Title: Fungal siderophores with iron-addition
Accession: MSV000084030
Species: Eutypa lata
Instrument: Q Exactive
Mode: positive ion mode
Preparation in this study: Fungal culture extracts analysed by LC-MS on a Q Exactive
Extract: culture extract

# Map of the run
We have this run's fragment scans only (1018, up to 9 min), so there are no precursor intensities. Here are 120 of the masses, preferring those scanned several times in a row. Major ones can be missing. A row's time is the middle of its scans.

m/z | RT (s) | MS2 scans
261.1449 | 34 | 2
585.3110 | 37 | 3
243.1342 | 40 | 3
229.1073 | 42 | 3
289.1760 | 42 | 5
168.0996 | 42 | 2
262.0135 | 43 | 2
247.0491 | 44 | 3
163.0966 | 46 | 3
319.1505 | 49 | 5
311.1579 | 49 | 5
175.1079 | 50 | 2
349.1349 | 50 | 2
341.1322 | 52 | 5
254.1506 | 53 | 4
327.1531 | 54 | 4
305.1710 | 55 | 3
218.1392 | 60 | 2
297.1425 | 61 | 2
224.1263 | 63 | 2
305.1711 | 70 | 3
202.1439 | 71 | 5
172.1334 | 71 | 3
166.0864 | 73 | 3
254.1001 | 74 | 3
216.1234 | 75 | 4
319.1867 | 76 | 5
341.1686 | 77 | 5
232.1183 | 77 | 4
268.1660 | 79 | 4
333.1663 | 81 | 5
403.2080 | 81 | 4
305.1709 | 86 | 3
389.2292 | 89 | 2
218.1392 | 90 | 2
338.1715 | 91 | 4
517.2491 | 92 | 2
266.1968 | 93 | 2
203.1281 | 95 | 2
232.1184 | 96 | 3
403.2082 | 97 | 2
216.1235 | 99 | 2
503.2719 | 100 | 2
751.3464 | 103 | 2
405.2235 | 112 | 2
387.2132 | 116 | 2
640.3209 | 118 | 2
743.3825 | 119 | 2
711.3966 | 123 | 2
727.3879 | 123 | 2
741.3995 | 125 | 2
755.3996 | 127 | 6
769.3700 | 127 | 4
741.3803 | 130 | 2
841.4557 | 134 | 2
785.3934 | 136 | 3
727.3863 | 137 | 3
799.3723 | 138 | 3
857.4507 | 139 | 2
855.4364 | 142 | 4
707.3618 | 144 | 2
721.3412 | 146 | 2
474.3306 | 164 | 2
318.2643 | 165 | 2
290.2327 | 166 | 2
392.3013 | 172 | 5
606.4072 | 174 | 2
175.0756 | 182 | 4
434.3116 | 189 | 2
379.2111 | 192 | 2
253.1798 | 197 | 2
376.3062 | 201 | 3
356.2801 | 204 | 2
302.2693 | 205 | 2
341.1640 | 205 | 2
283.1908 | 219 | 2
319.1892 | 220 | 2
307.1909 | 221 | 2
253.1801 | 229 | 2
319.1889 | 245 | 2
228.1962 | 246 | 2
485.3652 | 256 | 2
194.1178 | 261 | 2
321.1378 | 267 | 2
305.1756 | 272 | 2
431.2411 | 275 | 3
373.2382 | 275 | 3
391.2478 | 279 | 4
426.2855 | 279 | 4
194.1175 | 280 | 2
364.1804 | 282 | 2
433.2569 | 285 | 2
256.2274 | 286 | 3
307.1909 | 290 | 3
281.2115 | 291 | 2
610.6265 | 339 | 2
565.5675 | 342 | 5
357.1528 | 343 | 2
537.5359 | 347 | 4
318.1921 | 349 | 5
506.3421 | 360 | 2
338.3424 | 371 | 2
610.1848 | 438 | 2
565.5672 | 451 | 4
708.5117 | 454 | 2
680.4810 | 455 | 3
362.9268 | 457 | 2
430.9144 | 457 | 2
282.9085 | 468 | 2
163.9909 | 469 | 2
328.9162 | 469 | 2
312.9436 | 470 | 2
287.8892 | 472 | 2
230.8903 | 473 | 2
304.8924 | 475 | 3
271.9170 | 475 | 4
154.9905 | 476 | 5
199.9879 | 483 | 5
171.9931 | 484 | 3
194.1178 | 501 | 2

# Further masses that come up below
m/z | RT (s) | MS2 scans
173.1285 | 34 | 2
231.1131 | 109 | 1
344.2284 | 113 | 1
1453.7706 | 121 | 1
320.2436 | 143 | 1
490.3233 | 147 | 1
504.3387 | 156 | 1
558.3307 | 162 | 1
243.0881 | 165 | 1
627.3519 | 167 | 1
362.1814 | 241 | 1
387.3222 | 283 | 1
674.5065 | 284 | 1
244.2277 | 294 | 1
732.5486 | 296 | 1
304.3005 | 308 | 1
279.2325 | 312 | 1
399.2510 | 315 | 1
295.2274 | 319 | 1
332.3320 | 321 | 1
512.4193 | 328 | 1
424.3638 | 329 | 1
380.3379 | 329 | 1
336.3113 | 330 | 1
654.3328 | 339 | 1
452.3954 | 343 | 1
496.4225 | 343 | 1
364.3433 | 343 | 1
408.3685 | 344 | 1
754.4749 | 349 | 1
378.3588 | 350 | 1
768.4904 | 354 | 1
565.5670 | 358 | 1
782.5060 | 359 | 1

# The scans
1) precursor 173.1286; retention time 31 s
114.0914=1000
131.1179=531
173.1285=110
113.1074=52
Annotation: Likely N-(4-acetamidobutyl)acetamide, CC(=O)NCCCCNC(C)=O (C8H16N2O2, [M+H]+). Confidence 0.77. Class: Carboxylic acids and derivatives.
Fragment ions: 173.1285 C8H17N2O2+ (precursor); 131.1179 C6H15N2O+; 114.0914 C6H12NO+; 113.1074 C6H13N2+
Chance of each structure for C8H16N2O2 [M+H]+: N-(4-acetamidobutyl)acetamide, CC(=O)NCCCCNC(C)=O (0.77); not listed (0.23)

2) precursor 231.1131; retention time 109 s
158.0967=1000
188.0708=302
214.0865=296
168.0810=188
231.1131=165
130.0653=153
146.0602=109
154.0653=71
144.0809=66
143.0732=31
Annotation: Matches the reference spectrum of Tetrahydroharman-3-carboxylic acid. Formula C13H14N2O2, ion [M+H]+, structure C(=O)(O)C1Cc2c([nH]c3ccccc23)C(C)N1. Belongs to Harmala alkaloids.
Fragment ions: 231.1131 C13H15N2O2+ (precursor); 214.0865 C13H12NO2+; 188.0708 C11H10NO2+; 168.0810 C12H10N+; 158.0967 C11H12N+; 154.0653 C11H8N+; 146.0602 C9H8NO+; 144.0809 C10H10N+; 130.0653 C9H8N+ indolylmethyl (quinolinium)

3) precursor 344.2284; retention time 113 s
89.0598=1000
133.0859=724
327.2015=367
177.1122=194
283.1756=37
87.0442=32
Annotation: Best structure, with high confidence: heptaethylene glycol, OCCOCCOCCOCCOCCOCCOCCO (C14H30O8, [M+NH4]+). Confidence 0.96. Class: Organooxygen compounds.
Fragment ions: 327.2015 C14H31O8+; 177.1122 C8H17O4+; 133.0859 C6H13O3+; 89.0598 C4H9O2+
Chance of each structure for C14H30O8 [M+NH4]+: heptaethylene glycol, OCCOCCOCCOCCOCCOCCOCCO (0.96); not listed (0.04)

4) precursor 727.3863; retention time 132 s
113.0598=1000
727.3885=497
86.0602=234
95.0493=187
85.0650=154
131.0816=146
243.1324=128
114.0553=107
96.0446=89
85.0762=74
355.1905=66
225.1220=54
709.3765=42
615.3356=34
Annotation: [M+H]+, C33H54N6O12, CC(=CC(=O)N(O)CCCC(N)C(=O)OCCC(C)=CC(=O)N(O)CCCC1NC(=O)C(CCCN(O)C(=O)C=C(C)CCO)NC1=O)CCO, desferricoprogen B [level 2]. Compound class: Organic acids and derivatives / Carboxylic acids and derivatives.
Fragment ions: 727.3885 C33H55N6O12+ (precursor); 355.1905 C22H27O4+; 243.1324 C9H17N5O3+•; 131.0816 C5H11N2O2+; 114.0553 C5H8NO2+; 113.0598 C6H9O2+; 96.0446 C5H6NO+; 95.0493 C6H7O+; 86.0602 C4H8NO+; 85.0762 C4H9N2+; 85.0650 C5H9O+

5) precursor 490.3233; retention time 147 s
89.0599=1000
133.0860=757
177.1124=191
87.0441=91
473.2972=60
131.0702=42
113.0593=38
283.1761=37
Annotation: Likely COCCOCCOCCOCCOCCOCCOCCOCCOCCOCCO (C21H44O11, [M+NH4]+). Confidence 0.71. Class: Organooxygen compounds.
Fragment ions: 473.2972 C21H45O11+; 177.1124 C8H17O4+; 133.0860 C6H13O3+; 131.0702 C6H11O3+; 89.0599 C4H9O2+; 87.0441 C4H7O2+
Chance of each structure for C21H44O11 [M+NH4]+: COCCOCCOCCOCCOCCOCCOCCOCCOCCOCCO (0.71); not listed (0.29)

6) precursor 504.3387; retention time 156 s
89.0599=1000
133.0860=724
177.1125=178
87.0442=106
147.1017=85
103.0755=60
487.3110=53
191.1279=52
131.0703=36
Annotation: Tentatively CCOCCOCCOCCOCCOCCOCCOCCOCCOCCOCCO (C22H46O11, [M+NH4]+). Confidence 0.62. Class: Organooxygen compounds.
Fragment ions: 487.3110 C22H47O11+; 191.1279 C9H19O4+; 177.1125 C8H17O4+; 147.1017 C7H15O3+; 133.0860 C6H13O3+; 103.0755 C5H11O2+; 89.0599 C4H9O2+; 87.0442 C4H7O2+
Chance of each structure for C22H46O11 [M+NH4]+: CCOCCOCCOCCOCCOCCOCCOCCOCCOCCOCCO (0.62); OCCOCCOCCOCCOCCCCOCCOCCOCCOCCOCCO (0.03); not listed (0.35)

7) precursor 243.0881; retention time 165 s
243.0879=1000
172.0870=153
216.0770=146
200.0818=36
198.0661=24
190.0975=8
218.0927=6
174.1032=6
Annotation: Putatively lumichrome (C12H10N4O2, [M+H]+): Cc1cc2nc3nc(O)nc(O)c3nc2cc1C. Belongs to Pteridines and derivatives.
Fragment ions: 243.0879 C12H11N4O2+ (precursor); 216.0770 C11H10N3O2+; 200.0818 C11H10N3O+; 198.0661 C11H8N3O+; 172.0870 C10H10N3+

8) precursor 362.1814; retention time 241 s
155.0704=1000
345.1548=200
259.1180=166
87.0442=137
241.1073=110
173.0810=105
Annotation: Tentatively CC1CC(=O)OC(C)CC(=O)OC(C)CC(=O)OC(C)CC(=O)O1 (C16H24O8, [M+NH4]+). Confidence 0.60.
Fragment ions: 345.1548 C16H25O8+; 259.1180 C12H19O6+; 241.1073 C12H17O5+; 173.0810 C8H13O4+; 155.0704 C8H11O3+; 87.0442 C4H7O2+
Chance of each structure for C16H24O8 [M+NH4]+: CC1CC(=O)OC(C)CC(=O)OC(C)CC(=O)OC(C)CC(=O)O1 (0.60); not listed (0.40)

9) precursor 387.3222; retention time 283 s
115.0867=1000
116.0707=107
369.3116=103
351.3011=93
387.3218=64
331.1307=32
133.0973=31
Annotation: Tentatively 3-hydroxyhexadecanoyl ornithine, CCCCCCCCCCCCCC(O)CC(=O)NC(CCCN)C(=O)O or a related isomer (C21H42N2O4, [M+H]+). Confidence 0.62. Class: Carboxylic acids and derivatives.
Fragment ions: 387.3218 C21H43N2O4+ (precursor); 369.3116 C21H41N2O3+; 351.3011 C21H39N2O2+; 116.0707 C5H10NO2+; 115.0867 C5H11N2O+

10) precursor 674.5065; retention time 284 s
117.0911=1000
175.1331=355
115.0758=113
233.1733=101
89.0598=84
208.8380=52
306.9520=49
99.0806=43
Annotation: Tentatively PPG (11), CC(O)COC(C)COC(C)COC(C)COC(C)COC(C)COC(C)COC(C)COC(C)COC(C)COC(C)CO (C33H68O12, [M+NH4]+). Confidence 0.70. Class: Organooxygen compounds.
Fragment ions: 175.1331 C9H19O3+; 117.0911 C6H13O2+; 115.0758 C6H11O2+; 99.0806 C6H11O+; 89.0598 C4H9O2+
Chance of each structure for C33H68O12 [M+NH4]+: PPG (11), CC(O)COC(C)COC(C)COC(C)COC(C)COC(C)COC(C)COC(C)COC(C)COC(C)COC(C)CO (0.70); not listed (0.30)

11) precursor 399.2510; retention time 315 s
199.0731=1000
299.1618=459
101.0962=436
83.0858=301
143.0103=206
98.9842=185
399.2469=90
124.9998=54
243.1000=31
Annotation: [M+H]+ of Tri(butoxyethyl)phosphate (C18H39O7P); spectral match. CCCCOCCOP(=O)(OCCOCCCC)OCCOCCCC. Class: Organic acids and derivatives / Organic phosphoric acids and derivatives.
Fragment ions: 399.2469 C18H40O7P+ (precursor); 299.1618 C12H28O6P+; 243.1000 C8H20O6P+; 199.0731 C6H16O5P+; 143.0103 C2H8O5P+; 124.9998 C2H6O4P+; 101.0962 C6H13O+; 98.9842 H4O4P+; 83.0858 C6H11+

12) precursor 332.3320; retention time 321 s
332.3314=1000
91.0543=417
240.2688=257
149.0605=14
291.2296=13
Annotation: [M]+ of C23H42N: Benzyl-dimethyl-tetradecylammonium, CCCCCCCCCCCCCC[N+](C)(C)Cc1ccccc1, or an isomer much like it. Confidence 0.94. Class: Benzene and substituted derivatives.
Fragment ions: 332.3314 C23H42N+ (precursor); 240.2688 C16H34N+; 91.0543 C7H7+

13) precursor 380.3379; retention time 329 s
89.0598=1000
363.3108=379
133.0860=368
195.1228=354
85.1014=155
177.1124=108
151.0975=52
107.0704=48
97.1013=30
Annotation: Likely 3,6,9,12-Tetraoxatetracosan-1-ol, CCCCCCCCCCCCOCCOCCOCCOCCO or a close isomer (C20H42O5, [M+NH4]+). Confidence 0.83. Class: Organooxygen compounds.
Fragment ions: 363.3108 C20H43O5+; 195.1228 C8H19O5+; 151.0975 C6H15O4+; 107.0704 C4H11O3+; 85.1014 C6H13+

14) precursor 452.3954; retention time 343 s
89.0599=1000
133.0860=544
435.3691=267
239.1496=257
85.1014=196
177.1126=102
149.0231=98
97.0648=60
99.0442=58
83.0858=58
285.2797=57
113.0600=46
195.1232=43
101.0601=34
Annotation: Tentatively CCCCCCCCCCCCCCOCCOCCOCCOCCOCCO or a related isomer (C24H50O6, [M+NH4]+). Confidence 0.53. Class: Organooxygen compounds.
Fragment ions: 435.3691 C24H51O6+; 239.1496 C10H23O6+; 195.1232 C8H19O5+; 113.0600 C6H9O2+; 99.0442 C5H7O2+; 97.0648 C6H9O+; 85.1014 C6H13+; 83.0858 C6H11+

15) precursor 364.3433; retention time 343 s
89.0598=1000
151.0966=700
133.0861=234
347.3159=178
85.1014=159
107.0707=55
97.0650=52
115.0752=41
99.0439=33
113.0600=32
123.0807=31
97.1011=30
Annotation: Tentatively 2-[2-(2-tetradecoxyethoxy)ethoxy]ethanol, CCCCCCCCCCCCCCOCCOCCOCCO or a related isomer (C20H42O4, [M+NH4]+). Confidence 0.61. Class: Organooxygen compounds.
Fragment ions: 347.3159 C20H43O4+; 151.0966 C6H15O4+; 115.0752 C6H11O2+; 107.0707 C4H11O3+; 97.0650 C6H9O+; 85.1014 C6H13+

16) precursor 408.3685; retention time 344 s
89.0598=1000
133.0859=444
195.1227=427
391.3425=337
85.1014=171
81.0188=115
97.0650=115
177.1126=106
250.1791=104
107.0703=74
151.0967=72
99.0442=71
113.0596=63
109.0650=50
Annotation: Tentatively 2-[2-[2-(2-tetradecoxyethoxy)ethoxy]ethoxy]ethanol, CCCCCCCCCCCCCCOCCOCCOCCOCCO or a related isomer (C22H46O5, [M+NH4]+). Confidence 0.66. Class: Organooxygen compounds.
Fragment ions: 391.3425 C22H47O5+; 195.1227 C8H19O5+; 151.0967 C6H15O4+; 113.0596 C6H9O2+; 109.0650 C7H9O+; 107.0703 C4H11O3+; 99.0442 C5H7O2+; 97.0650 C6H9O+; 85.1014 C6H13+

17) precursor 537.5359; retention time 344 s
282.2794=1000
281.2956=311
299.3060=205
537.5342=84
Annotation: Likely N-[2-(hexadecanoylamino)ethyl]hexadecanamide, CCCCCCCCCCCCCCCC(=O)NCCNC(=O)CCCCCCCCCCCCCCC or a close isomer (C34H68N2O2, [M+H]+). Confidence 0.73. Class: Fatty Acyls.
Fragment ions: 537.5342 C34H69N2O2+ (precursor); 299.3060 C18H39N2O+; 282.2794 C18H36NO+; 281.2956 C18H37N2+

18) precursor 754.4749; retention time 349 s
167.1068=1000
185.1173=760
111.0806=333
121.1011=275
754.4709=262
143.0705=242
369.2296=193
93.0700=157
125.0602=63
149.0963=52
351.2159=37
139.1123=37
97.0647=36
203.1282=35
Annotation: Likely Nonactin, CC1CC2CCC(O2)C(C)C(=O)OC(C)CC2CCC(O2)C(C)C(=O)OC(C)CC2CCC(O2)C(C)C(=O)OC(C)CC2CCC(O2)C(C)C(=O)O1 (C40H64O12, [M+NH4]+). Confidence 0.76. Class: Macrolides and analogues.
Fragment ions: 754.4709 C40H68NO12+ (precursor); 369.2296 C23H31NO3+•; 185.1173 C10H17O3+; 167.1068 C10H15O2+; 149.0963 C10H13O+; 143.0705 C7H11O3+; 125.0602 C7H9O2+; 121.1011 C9H13+; 111.0806 C7H11O+; 93.0700 C7H9+
Chance of each structure for C40H64O12 [M+NH4]+: Nonactin, CC1CC2CCC(O2)C(C)C(=O)OC(C)CC2CCC(O2)C(C)C(=O)OC(C)CC2CCC(O2)C(C)C(=O)OC(C)CC2CCC(O2)C(C)C(=O)O1 (0.76); not listed (0.24)

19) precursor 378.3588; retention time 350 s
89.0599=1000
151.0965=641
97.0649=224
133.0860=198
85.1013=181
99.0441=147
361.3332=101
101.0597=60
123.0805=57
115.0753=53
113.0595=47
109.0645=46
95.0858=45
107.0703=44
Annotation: Tentatively 2-[2-(2-pentadecoxyethoxy)ethoxy]ethanol, CCCCCCCCCCCCCCCOCCOCCOCCO or a related isomer (C21H44O4, [M+NH4]+). Confidence 0.52. Class: Organooxygen compounds.
Fragment ions: 151.0965 C6H15O4+; 123.0805 C8H11O+; 115.0753 C6H11O2+; 113.0595 C6H9O2+; 109.0645 C7H9O+; 107.0703 C4H11O3+; 101.0597 C5H9O2+; 99.0441 C5H7O2+; 97.0649 C6H9O+; 95.0858 C7H11+; 85.1013 C6H13+
Chance of each structure for C21H44O4 [M+NH4]+: 2-[2-(2-pentadecoxyethoxy)ethoxy]ethanol, CCCCCCCCCCCCCCCOCCOCCOCCO (0.16); not listed (0.84)

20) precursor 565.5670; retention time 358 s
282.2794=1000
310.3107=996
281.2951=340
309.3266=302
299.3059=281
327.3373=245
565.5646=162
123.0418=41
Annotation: Tentatively N-[2-(hexadecanoylamino)ethyl]octadecanamide, CCCCCCCCCCCCCCCCCC(=O)NCCNC(=O)CCCCCCCCCCCCCCC or a related isomer (C36H72N2O2, [M+H]+). Confidence 0.52. Class: Fatty Acyls.
Fragment ions: 565.5646 C36H73N2O2+ (precursor); 327.3373 C20H43N2O+; 310.3107 C20H40NO+; 309.3266 C20H41N2+; 299.3059 C18H39N2O+; 282.2794 C18H36NO+; 281.2951 C18H37N2+
Chance of each structure for C36H72N2O2 [M+H]+: N-[2-(hexadecanoylamino)ethyl]octadecanamide, CCCCCCCCCCCCCCCCCC(=O)NCCNC(=O)CCCCCCCCCCCCCCC (0.43); not listed (0.57)

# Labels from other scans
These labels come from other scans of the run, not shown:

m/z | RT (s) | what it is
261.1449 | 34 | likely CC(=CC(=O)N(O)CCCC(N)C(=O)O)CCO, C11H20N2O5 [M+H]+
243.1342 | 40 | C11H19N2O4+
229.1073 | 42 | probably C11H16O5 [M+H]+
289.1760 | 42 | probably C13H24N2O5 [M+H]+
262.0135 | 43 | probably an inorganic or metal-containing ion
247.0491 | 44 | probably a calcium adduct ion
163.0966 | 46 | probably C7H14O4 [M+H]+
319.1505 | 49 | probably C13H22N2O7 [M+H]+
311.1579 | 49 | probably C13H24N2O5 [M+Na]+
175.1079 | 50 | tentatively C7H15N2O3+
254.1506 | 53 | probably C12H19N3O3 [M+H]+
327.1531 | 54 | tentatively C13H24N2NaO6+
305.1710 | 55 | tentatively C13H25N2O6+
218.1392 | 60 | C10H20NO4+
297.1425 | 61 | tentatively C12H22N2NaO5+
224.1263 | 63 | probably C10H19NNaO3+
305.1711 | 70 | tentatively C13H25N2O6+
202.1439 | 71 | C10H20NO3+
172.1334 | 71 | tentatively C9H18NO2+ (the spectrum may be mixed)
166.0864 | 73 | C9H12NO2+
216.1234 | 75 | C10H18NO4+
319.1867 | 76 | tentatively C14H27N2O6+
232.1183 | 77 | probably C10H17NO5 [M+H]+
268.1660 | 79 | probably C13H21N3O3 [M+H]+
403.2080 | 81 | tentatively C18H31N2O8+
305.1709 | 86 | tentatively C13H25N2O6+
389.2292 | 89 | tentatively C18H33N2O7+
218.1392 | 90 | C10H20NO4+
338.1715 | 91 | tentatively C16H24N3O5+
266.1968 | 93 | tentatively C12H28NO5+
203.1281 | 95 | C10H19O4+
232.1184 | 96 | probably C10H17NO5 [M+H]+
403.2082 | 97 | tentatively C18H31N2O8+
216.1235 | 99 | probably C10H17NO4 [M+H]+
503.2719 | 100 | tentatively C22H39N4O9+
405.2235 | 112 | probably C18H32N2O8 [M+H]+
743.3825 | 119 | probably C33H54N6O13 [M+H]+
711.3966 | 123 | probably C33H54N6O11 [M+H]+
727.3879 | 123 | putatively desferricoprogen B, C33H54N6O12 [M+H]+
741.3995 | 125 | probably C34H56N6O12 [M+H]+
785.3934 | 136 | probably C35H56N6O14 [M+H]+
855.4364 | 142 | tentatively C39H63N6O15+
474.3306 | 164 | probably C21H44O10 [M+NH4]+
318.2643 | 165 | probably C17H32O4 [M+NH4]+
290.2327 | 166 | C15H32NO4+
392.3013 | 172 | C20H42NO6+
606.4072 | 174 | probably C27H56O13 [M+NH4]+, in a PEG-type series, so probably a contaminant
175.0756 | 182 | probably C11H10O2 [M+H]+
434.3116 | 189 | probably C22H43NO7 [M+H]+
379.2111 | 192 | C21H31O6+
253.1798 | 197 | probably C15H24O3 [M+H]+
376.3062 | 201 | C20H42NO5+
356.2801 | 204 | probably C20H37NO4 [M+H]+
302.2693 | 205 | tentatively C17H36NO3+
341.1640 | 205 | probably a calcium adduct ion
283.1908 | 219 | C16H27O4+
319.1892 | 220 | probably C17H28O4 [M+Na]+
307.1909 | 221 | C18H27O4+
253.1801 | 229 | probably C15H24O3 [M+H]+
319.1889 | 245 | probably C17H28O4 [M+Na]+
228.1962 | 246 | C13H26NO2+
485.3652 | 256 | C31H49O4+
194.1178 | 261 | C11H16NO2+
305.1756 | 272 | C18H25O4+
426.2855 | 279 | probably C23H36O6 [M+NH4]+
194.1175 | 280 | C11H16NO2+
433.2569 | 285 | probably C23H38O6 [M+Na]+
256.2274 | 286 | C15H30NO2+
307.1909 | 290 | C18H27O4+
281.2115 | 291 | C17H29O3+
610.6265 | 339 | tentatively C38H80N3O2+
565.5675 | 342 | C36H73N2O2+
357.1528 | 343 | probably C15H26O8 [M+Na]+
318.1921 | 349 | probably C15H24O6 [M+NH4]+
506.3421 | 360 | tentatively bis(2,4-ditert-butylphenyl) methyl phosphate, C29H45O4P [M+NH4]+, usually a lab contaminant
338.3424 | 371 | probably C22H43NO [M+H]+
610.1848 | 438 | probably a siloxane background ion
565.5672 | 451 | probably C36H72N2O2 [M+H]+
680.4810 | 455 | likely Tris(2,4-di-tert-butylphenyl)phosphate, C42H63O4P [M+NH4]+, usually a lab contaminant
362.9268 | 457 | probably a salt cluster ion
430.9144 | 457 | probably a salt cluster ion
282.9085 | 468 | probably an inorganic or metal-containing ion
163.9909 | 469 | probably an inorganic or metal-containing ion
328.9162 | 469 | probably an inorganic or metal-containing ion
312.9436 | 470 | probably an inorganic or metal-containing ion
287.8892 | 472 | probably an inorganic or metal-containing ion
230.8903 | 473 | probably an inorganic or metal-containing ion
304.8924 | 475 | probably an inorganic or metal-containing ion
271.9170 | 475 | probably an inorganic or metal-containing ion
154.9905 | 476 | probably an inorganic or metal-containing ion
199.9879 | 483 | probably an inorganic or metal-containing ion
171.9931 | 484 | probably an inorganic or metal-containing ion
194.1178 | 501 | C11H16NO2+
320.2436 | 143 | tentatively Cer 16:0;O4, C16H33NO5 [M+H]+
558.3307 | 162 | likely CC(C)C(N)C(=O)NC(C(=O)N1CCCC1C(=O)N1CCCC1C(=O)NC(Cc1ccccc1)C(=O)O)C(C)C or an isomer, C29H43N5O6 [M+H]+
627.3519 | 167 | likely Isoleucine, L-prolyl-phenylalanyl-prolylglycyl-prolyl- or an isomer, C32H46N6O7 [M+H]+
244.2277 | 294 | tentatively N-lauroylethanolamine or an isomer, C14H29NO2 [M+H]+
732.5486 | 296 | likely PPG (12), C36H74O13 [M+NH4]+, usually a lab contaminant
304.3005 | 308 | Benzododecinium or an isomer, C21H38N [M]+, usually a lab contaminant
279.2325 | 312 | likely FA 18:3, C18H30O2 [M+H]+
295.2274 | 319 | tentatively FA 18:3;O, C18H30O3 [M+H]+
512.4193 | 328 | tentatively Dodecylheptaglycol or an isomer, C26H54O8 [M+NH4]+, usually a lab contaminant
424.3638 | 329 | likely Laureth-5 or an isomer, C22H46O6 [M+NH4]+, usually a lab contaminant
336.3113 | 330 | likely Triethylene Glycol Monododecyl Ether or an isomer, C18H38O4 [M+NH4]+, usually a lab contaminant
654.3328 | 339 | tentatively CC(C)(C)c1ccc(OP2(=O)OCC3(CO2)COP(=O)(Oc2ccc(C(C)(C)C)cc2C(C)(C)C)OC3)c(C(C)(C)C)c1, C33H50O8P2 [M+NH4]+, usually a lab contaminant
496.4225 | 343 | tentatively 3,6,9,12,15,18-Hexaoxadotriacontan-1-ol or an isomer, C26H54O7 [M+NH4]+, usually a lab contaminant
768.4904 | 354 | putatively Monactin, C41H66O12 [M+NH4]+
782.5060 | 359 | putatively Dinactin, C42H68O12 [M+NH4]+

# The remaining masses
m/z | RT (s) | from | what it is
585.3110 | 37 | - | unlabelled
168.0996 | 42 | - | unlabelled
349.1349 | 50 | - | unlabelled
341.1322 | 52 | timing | probably [M+Na]+ of the molecule that gives 319.1505 (C13H22N2O7)
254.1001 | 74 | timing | probably [M+Na]+ of the molecule that gives 232.1183 (C10H17NO5)
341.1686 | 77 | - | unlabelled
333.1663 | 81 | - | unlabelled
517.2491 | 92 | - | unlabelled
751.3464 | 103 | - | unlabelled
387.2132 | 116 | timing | probably [M+H-H2O]+ of the molecule that gives 405.2235 (C18H32N2O8)
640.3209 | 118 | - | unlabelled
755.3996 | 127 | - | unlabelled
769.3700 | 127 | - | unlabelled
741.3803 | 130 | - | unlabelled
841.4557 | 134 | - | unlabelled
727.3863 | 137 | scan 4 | putatively desferricoprogen B, C33H54N6O12 [M+H]+
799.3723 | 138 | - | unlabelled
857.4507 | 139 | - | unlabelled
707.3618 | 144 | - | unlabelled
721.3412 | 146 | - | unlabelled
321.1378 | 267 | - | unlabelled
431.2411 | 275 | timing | probably [M+Na]+ of the molecule that gives 426.2855 (C23H36O6)
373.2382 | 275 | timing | probably [M+H-2H2O]+ of the molecule that gives 426.2855 (C23H36O6)
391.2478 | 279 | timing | probably [M+H-H2O]+ of the molecule that gives 426.2855 (C23H36O6)
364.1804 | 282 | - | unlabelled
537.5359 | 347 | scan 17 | likely N-[2-(hexadecanoylamino)ethyl]hexadecanamide or an isomer, C34H68N2O2 [M+H]+, usually a lab contaminant
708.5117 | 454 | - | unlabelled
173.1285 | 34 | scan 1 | likely N-(4-acetamidobutyl)acetamide, C8H16N2O2 [M+H]+
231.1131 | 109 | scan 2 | putatively Tetrahydroharman-3-carboxylic acid, C13H14N2O2 [M+H]+
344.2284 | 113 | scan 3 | heptaethylene glycol, C14H30O8 [M+NH4]+, usually a lab contaminant
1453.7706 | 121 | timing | probably [2M+H]+ of the molecule that gives 727.3879 (putatively desferricoprogen B)
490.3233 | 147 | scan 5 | likely COCCOCCOCCOCCOCCOCCOCCOCCOCCOCCO, C21H44O11 [M+NH4]+, usually a lab contaminant
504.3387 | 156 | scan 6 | tentatively CCOCCOCCOCCOCCOCCOCCOCCOCCOCCOCCO, C22H46O11 [M+NH4]+, usually a lab contaminant
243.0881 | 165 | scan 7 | putatively lumichrome, C12H10N4O2 [M+H]+
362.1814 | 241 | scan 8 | tentatively CC1CC(=O)OC(C)CC(=O)OC(C)CC(=O)OC(C)CC(=O)O1, C16H24O8 [M+NH4]+
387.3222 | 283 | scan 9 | tentatively 3-hydroxyhexadecanoyl ornithine or an isomer, C21H42N2O4 [M+H]+
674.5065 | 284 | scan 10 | tentatively PPG (11), C33H68O12 [M+NH4]+, usually a lab contaminant
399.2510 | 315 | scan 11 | putatively Tri(butoxyethyl)phosphate, C18H39O7P [M+H]+, usually a lab contaminant
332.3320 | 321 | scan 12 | Benzyl-dimethyl-tetradecylammonium or an isomer, C23H42N [M]+, usually a lab contaminant
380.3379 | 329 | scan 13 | likely 3,6,9,12-Tetraoxatetracosan-1-ol or an isomer, C20H42O5 [M+NH4]+, usually a lab contaminant
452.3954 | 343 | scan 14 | tentatively CCCCCCCCCCCCCCOCCOCCOCCOCCOCCO or an isomer, C24H50O6 [M+NH4]+, usually a lab contaminant
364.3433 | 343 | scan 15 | tentatively 2-[2-(2-tetradecoxyethoxy)ethoxy]ethanol or an isomer, C20H42O4 [M+NH4]+, usually a lab contaminant
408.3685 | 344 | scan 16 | tentatively 2-[2-[2-(2-tetradecoxyethoxy)ethoxy]ethoxy]ethanol or an isomer, C22H46O5 [M+NH4]+, usually a lab contaminant
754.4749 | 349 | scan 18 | likely Nonactin, C40H64O12 [M+NH4]+
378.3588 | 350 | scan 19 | tentatively 2-[2-(2-pentadecoxyethoxy)ethoxy]ethanol or an isomer, C21H44O4 [M+NH4]+, usually a lab contaminant
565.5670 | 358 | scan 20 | tentatively N-[2-(hexadecanoylamino)ethyl]octadecanamide or an isomer, C36H72N2O2 [M+H]+, usually a lab contaminant

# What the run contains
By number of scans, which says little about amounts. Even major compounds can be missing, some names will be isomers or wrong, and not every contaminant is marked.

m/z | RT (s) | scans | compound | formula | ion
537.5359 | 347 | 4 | likely N-[2-(hexadecanoylamino)ethyl]hexadecanamide or an isomer, usually a lab contaminant | C34H68N2O2 | [M+H]+
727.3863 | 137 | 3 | putatively desferricoprogen B | C33H54N6O12 | [M+H]+
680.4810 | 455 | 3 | likely Tris(2,4-di-tert-butylphenyl)phosphate, usually a lab contaminant | C42H63O4P | [M+NH4]+
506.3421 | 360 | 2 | tentatively bis(2,4-ditert-butylphenyl) methyl phosphate, usually a lab contaminant | C29H45O4P | [M+NH4]+
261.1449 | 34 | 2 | likely CC(=CC(=O)N(O)CCCC(N)C(=O)O)CCO | C11H20N2O5 | [M+H]+
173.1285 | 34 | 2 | likely N-(4-acetamidobutyl)acetamide | C8H16N2O2 | [M+H]+
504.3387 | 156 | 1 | tentatively CCOCCOCCOCCOCCOCCOCCOCCOCCOCCOCCO, usually a lab contaminant | C22H46O11 | [M+NH4]+
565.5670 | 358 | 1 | tentatively N-[2-(hexadecanoylamino)ethyl]octadecanamide or an isomer, usually a lab contaminant | C36H72N2O2 | [M+H]+
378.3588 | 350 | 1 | tentatively 2-[2-(2-pentadecoxyethoxy)ethoxy]ethanol or an isomer, usually a lab contaminant | C21H44O4 | [M+NH4]+
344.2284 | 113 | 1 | heptaethylene glycol, usually a lab contaminant | C14H30O8 | [M+NH4]+
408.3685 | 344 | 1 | tentatively 2-[2-[2-(2-tetradecoxyethoxy)ethoxy]ethoxy]ethanol or an isomer, usually a lab contaminant | C22H46O5 | [M+NH4]+
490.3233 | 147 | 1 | likely COCCOCCOCCOCCOCCOCCOCCOCCOCCOCCO, usually a lab contaminant | C21H44O11 | [M+NH4]+
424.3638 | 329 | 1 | likely Laureth-5 or an isomer, usually a lab contaminant | C22H46O6 | [M+NH4]+
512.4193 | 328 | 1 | tentatively Dodecylheptaglycol or an isomer, usually a lab contaminant | C26H54O8 | [M+NH4]+
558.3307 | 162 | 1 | likely CC(C)C(N)C(=O)NC(C(=O)N1CCCC1C(=O)N1CCCC1C(=O)NC(Cc1ccccc1)C(=O)O)C(C)C or an isomer | C29H43N5O6 | [M+H]+
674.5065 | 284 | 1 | tentatively PPG (11), usually a lab contaminant | C33H68O12 | [M+NH4]+
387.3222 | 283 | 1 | tentatively 3-hydroxyhexadecanoyl ornithine or an isomer | C21H42N2O4 | [M+H]+
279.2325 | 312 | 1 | likely FA 18:3 | C18H30O2 | [M+H]+
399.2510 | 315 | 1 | putatively Tri(butoxyethyl)phosphate, usually a lab contaminant | C18H39O7P | [M+H]+
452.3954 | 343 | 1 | tentatively CCCCCCCCCCCCCCOCCOCCOCCOCCOCCO or an isomer, usually a lab contaminant | C24H50O6 | [M+NH4]+
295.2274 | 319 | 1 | tentatively FA 18:3;O | C18H30O3 | [M+H]+
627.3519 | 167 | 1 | likely Isoleucine, L-prolyl-phenylalanyl-prolylglycyl-prolyl- or an isomer | C32H46N6O7 | [M+H]+
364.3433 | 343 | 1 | tentatively 2-[2-(2-tetradecoxyethoxy)ethoxy]ethanol or an isomer, usually a lab contaminant | C20H42O4 | [M+NH4]+
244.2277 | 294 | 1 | tentatively N-lauroylethanolamine or an isomer | C14H29NO2 | [M+H]+
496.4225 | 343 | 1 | tentatively 3,6,9,12,15,18-Hexaoxadotriacontan-1-ol or an isomer, usually a lab contaminant | C26H54O7 | [M+NH4]+
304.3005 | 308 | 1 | Benzododecinium or an isomer, usually a lab contaminant | C21H38N | [M]+
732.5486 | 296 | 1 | likely PPG (12), usually a lab contaminant | C36H74O13 | [M+NH4]+
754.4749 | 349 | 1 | likely Nonactin | C40H64O12 | [M+NH4]+
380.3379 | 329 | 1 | likely 3,6,9,12-Tetraoxatetracosan-1-ol or an isomer, usually a lab contaminant | C20H42O5 | [M+NH4]+
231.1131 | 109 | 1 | putatively Tetrahydroharman-3-carboxylic acid | C13H14N2O2 | [M+H]+
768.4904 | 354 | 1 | putatively Monactin | C41H66O12 | [M+NH4]+
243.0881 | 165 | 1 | putatively lumichrome | C12H10N4O2 | [M+H]+
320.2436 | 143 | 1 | tentatively Cer 16:0;O4 | C16H33NO5 | [M+H]+
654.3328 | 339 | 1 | tentatively CC(C)(C)c1ccc(OP2(=O)OCC3(CO2)COP(=O)(Oc2ccc(C(C)(C)C)cc2C(C)(C)C)OC3)c(C(C)(C)C)c1, usually a lab contaminant | C33H50O8P2 | [M+NH4]+
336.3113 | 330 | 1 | likely Triethylene Glycol Monododecyl Ether or an isomer, usually a lab contaminant | C18H38O4 | [M+NH4]+
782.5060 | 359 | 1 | putatively Dinactin | C42H68O12 | [M+NH4]+
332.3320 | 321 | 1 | Benzyl-dimethyl-tetradecylammonium or an isomer, usually a lab contaminant | C23H42N | [M]+
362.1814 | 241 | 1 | tentatively CC1CC(=O)OC(C)CC(=O)OC(C)CC(=O)OC(C)CC(=O)O1 | C16H24O8 | [M+NH4]+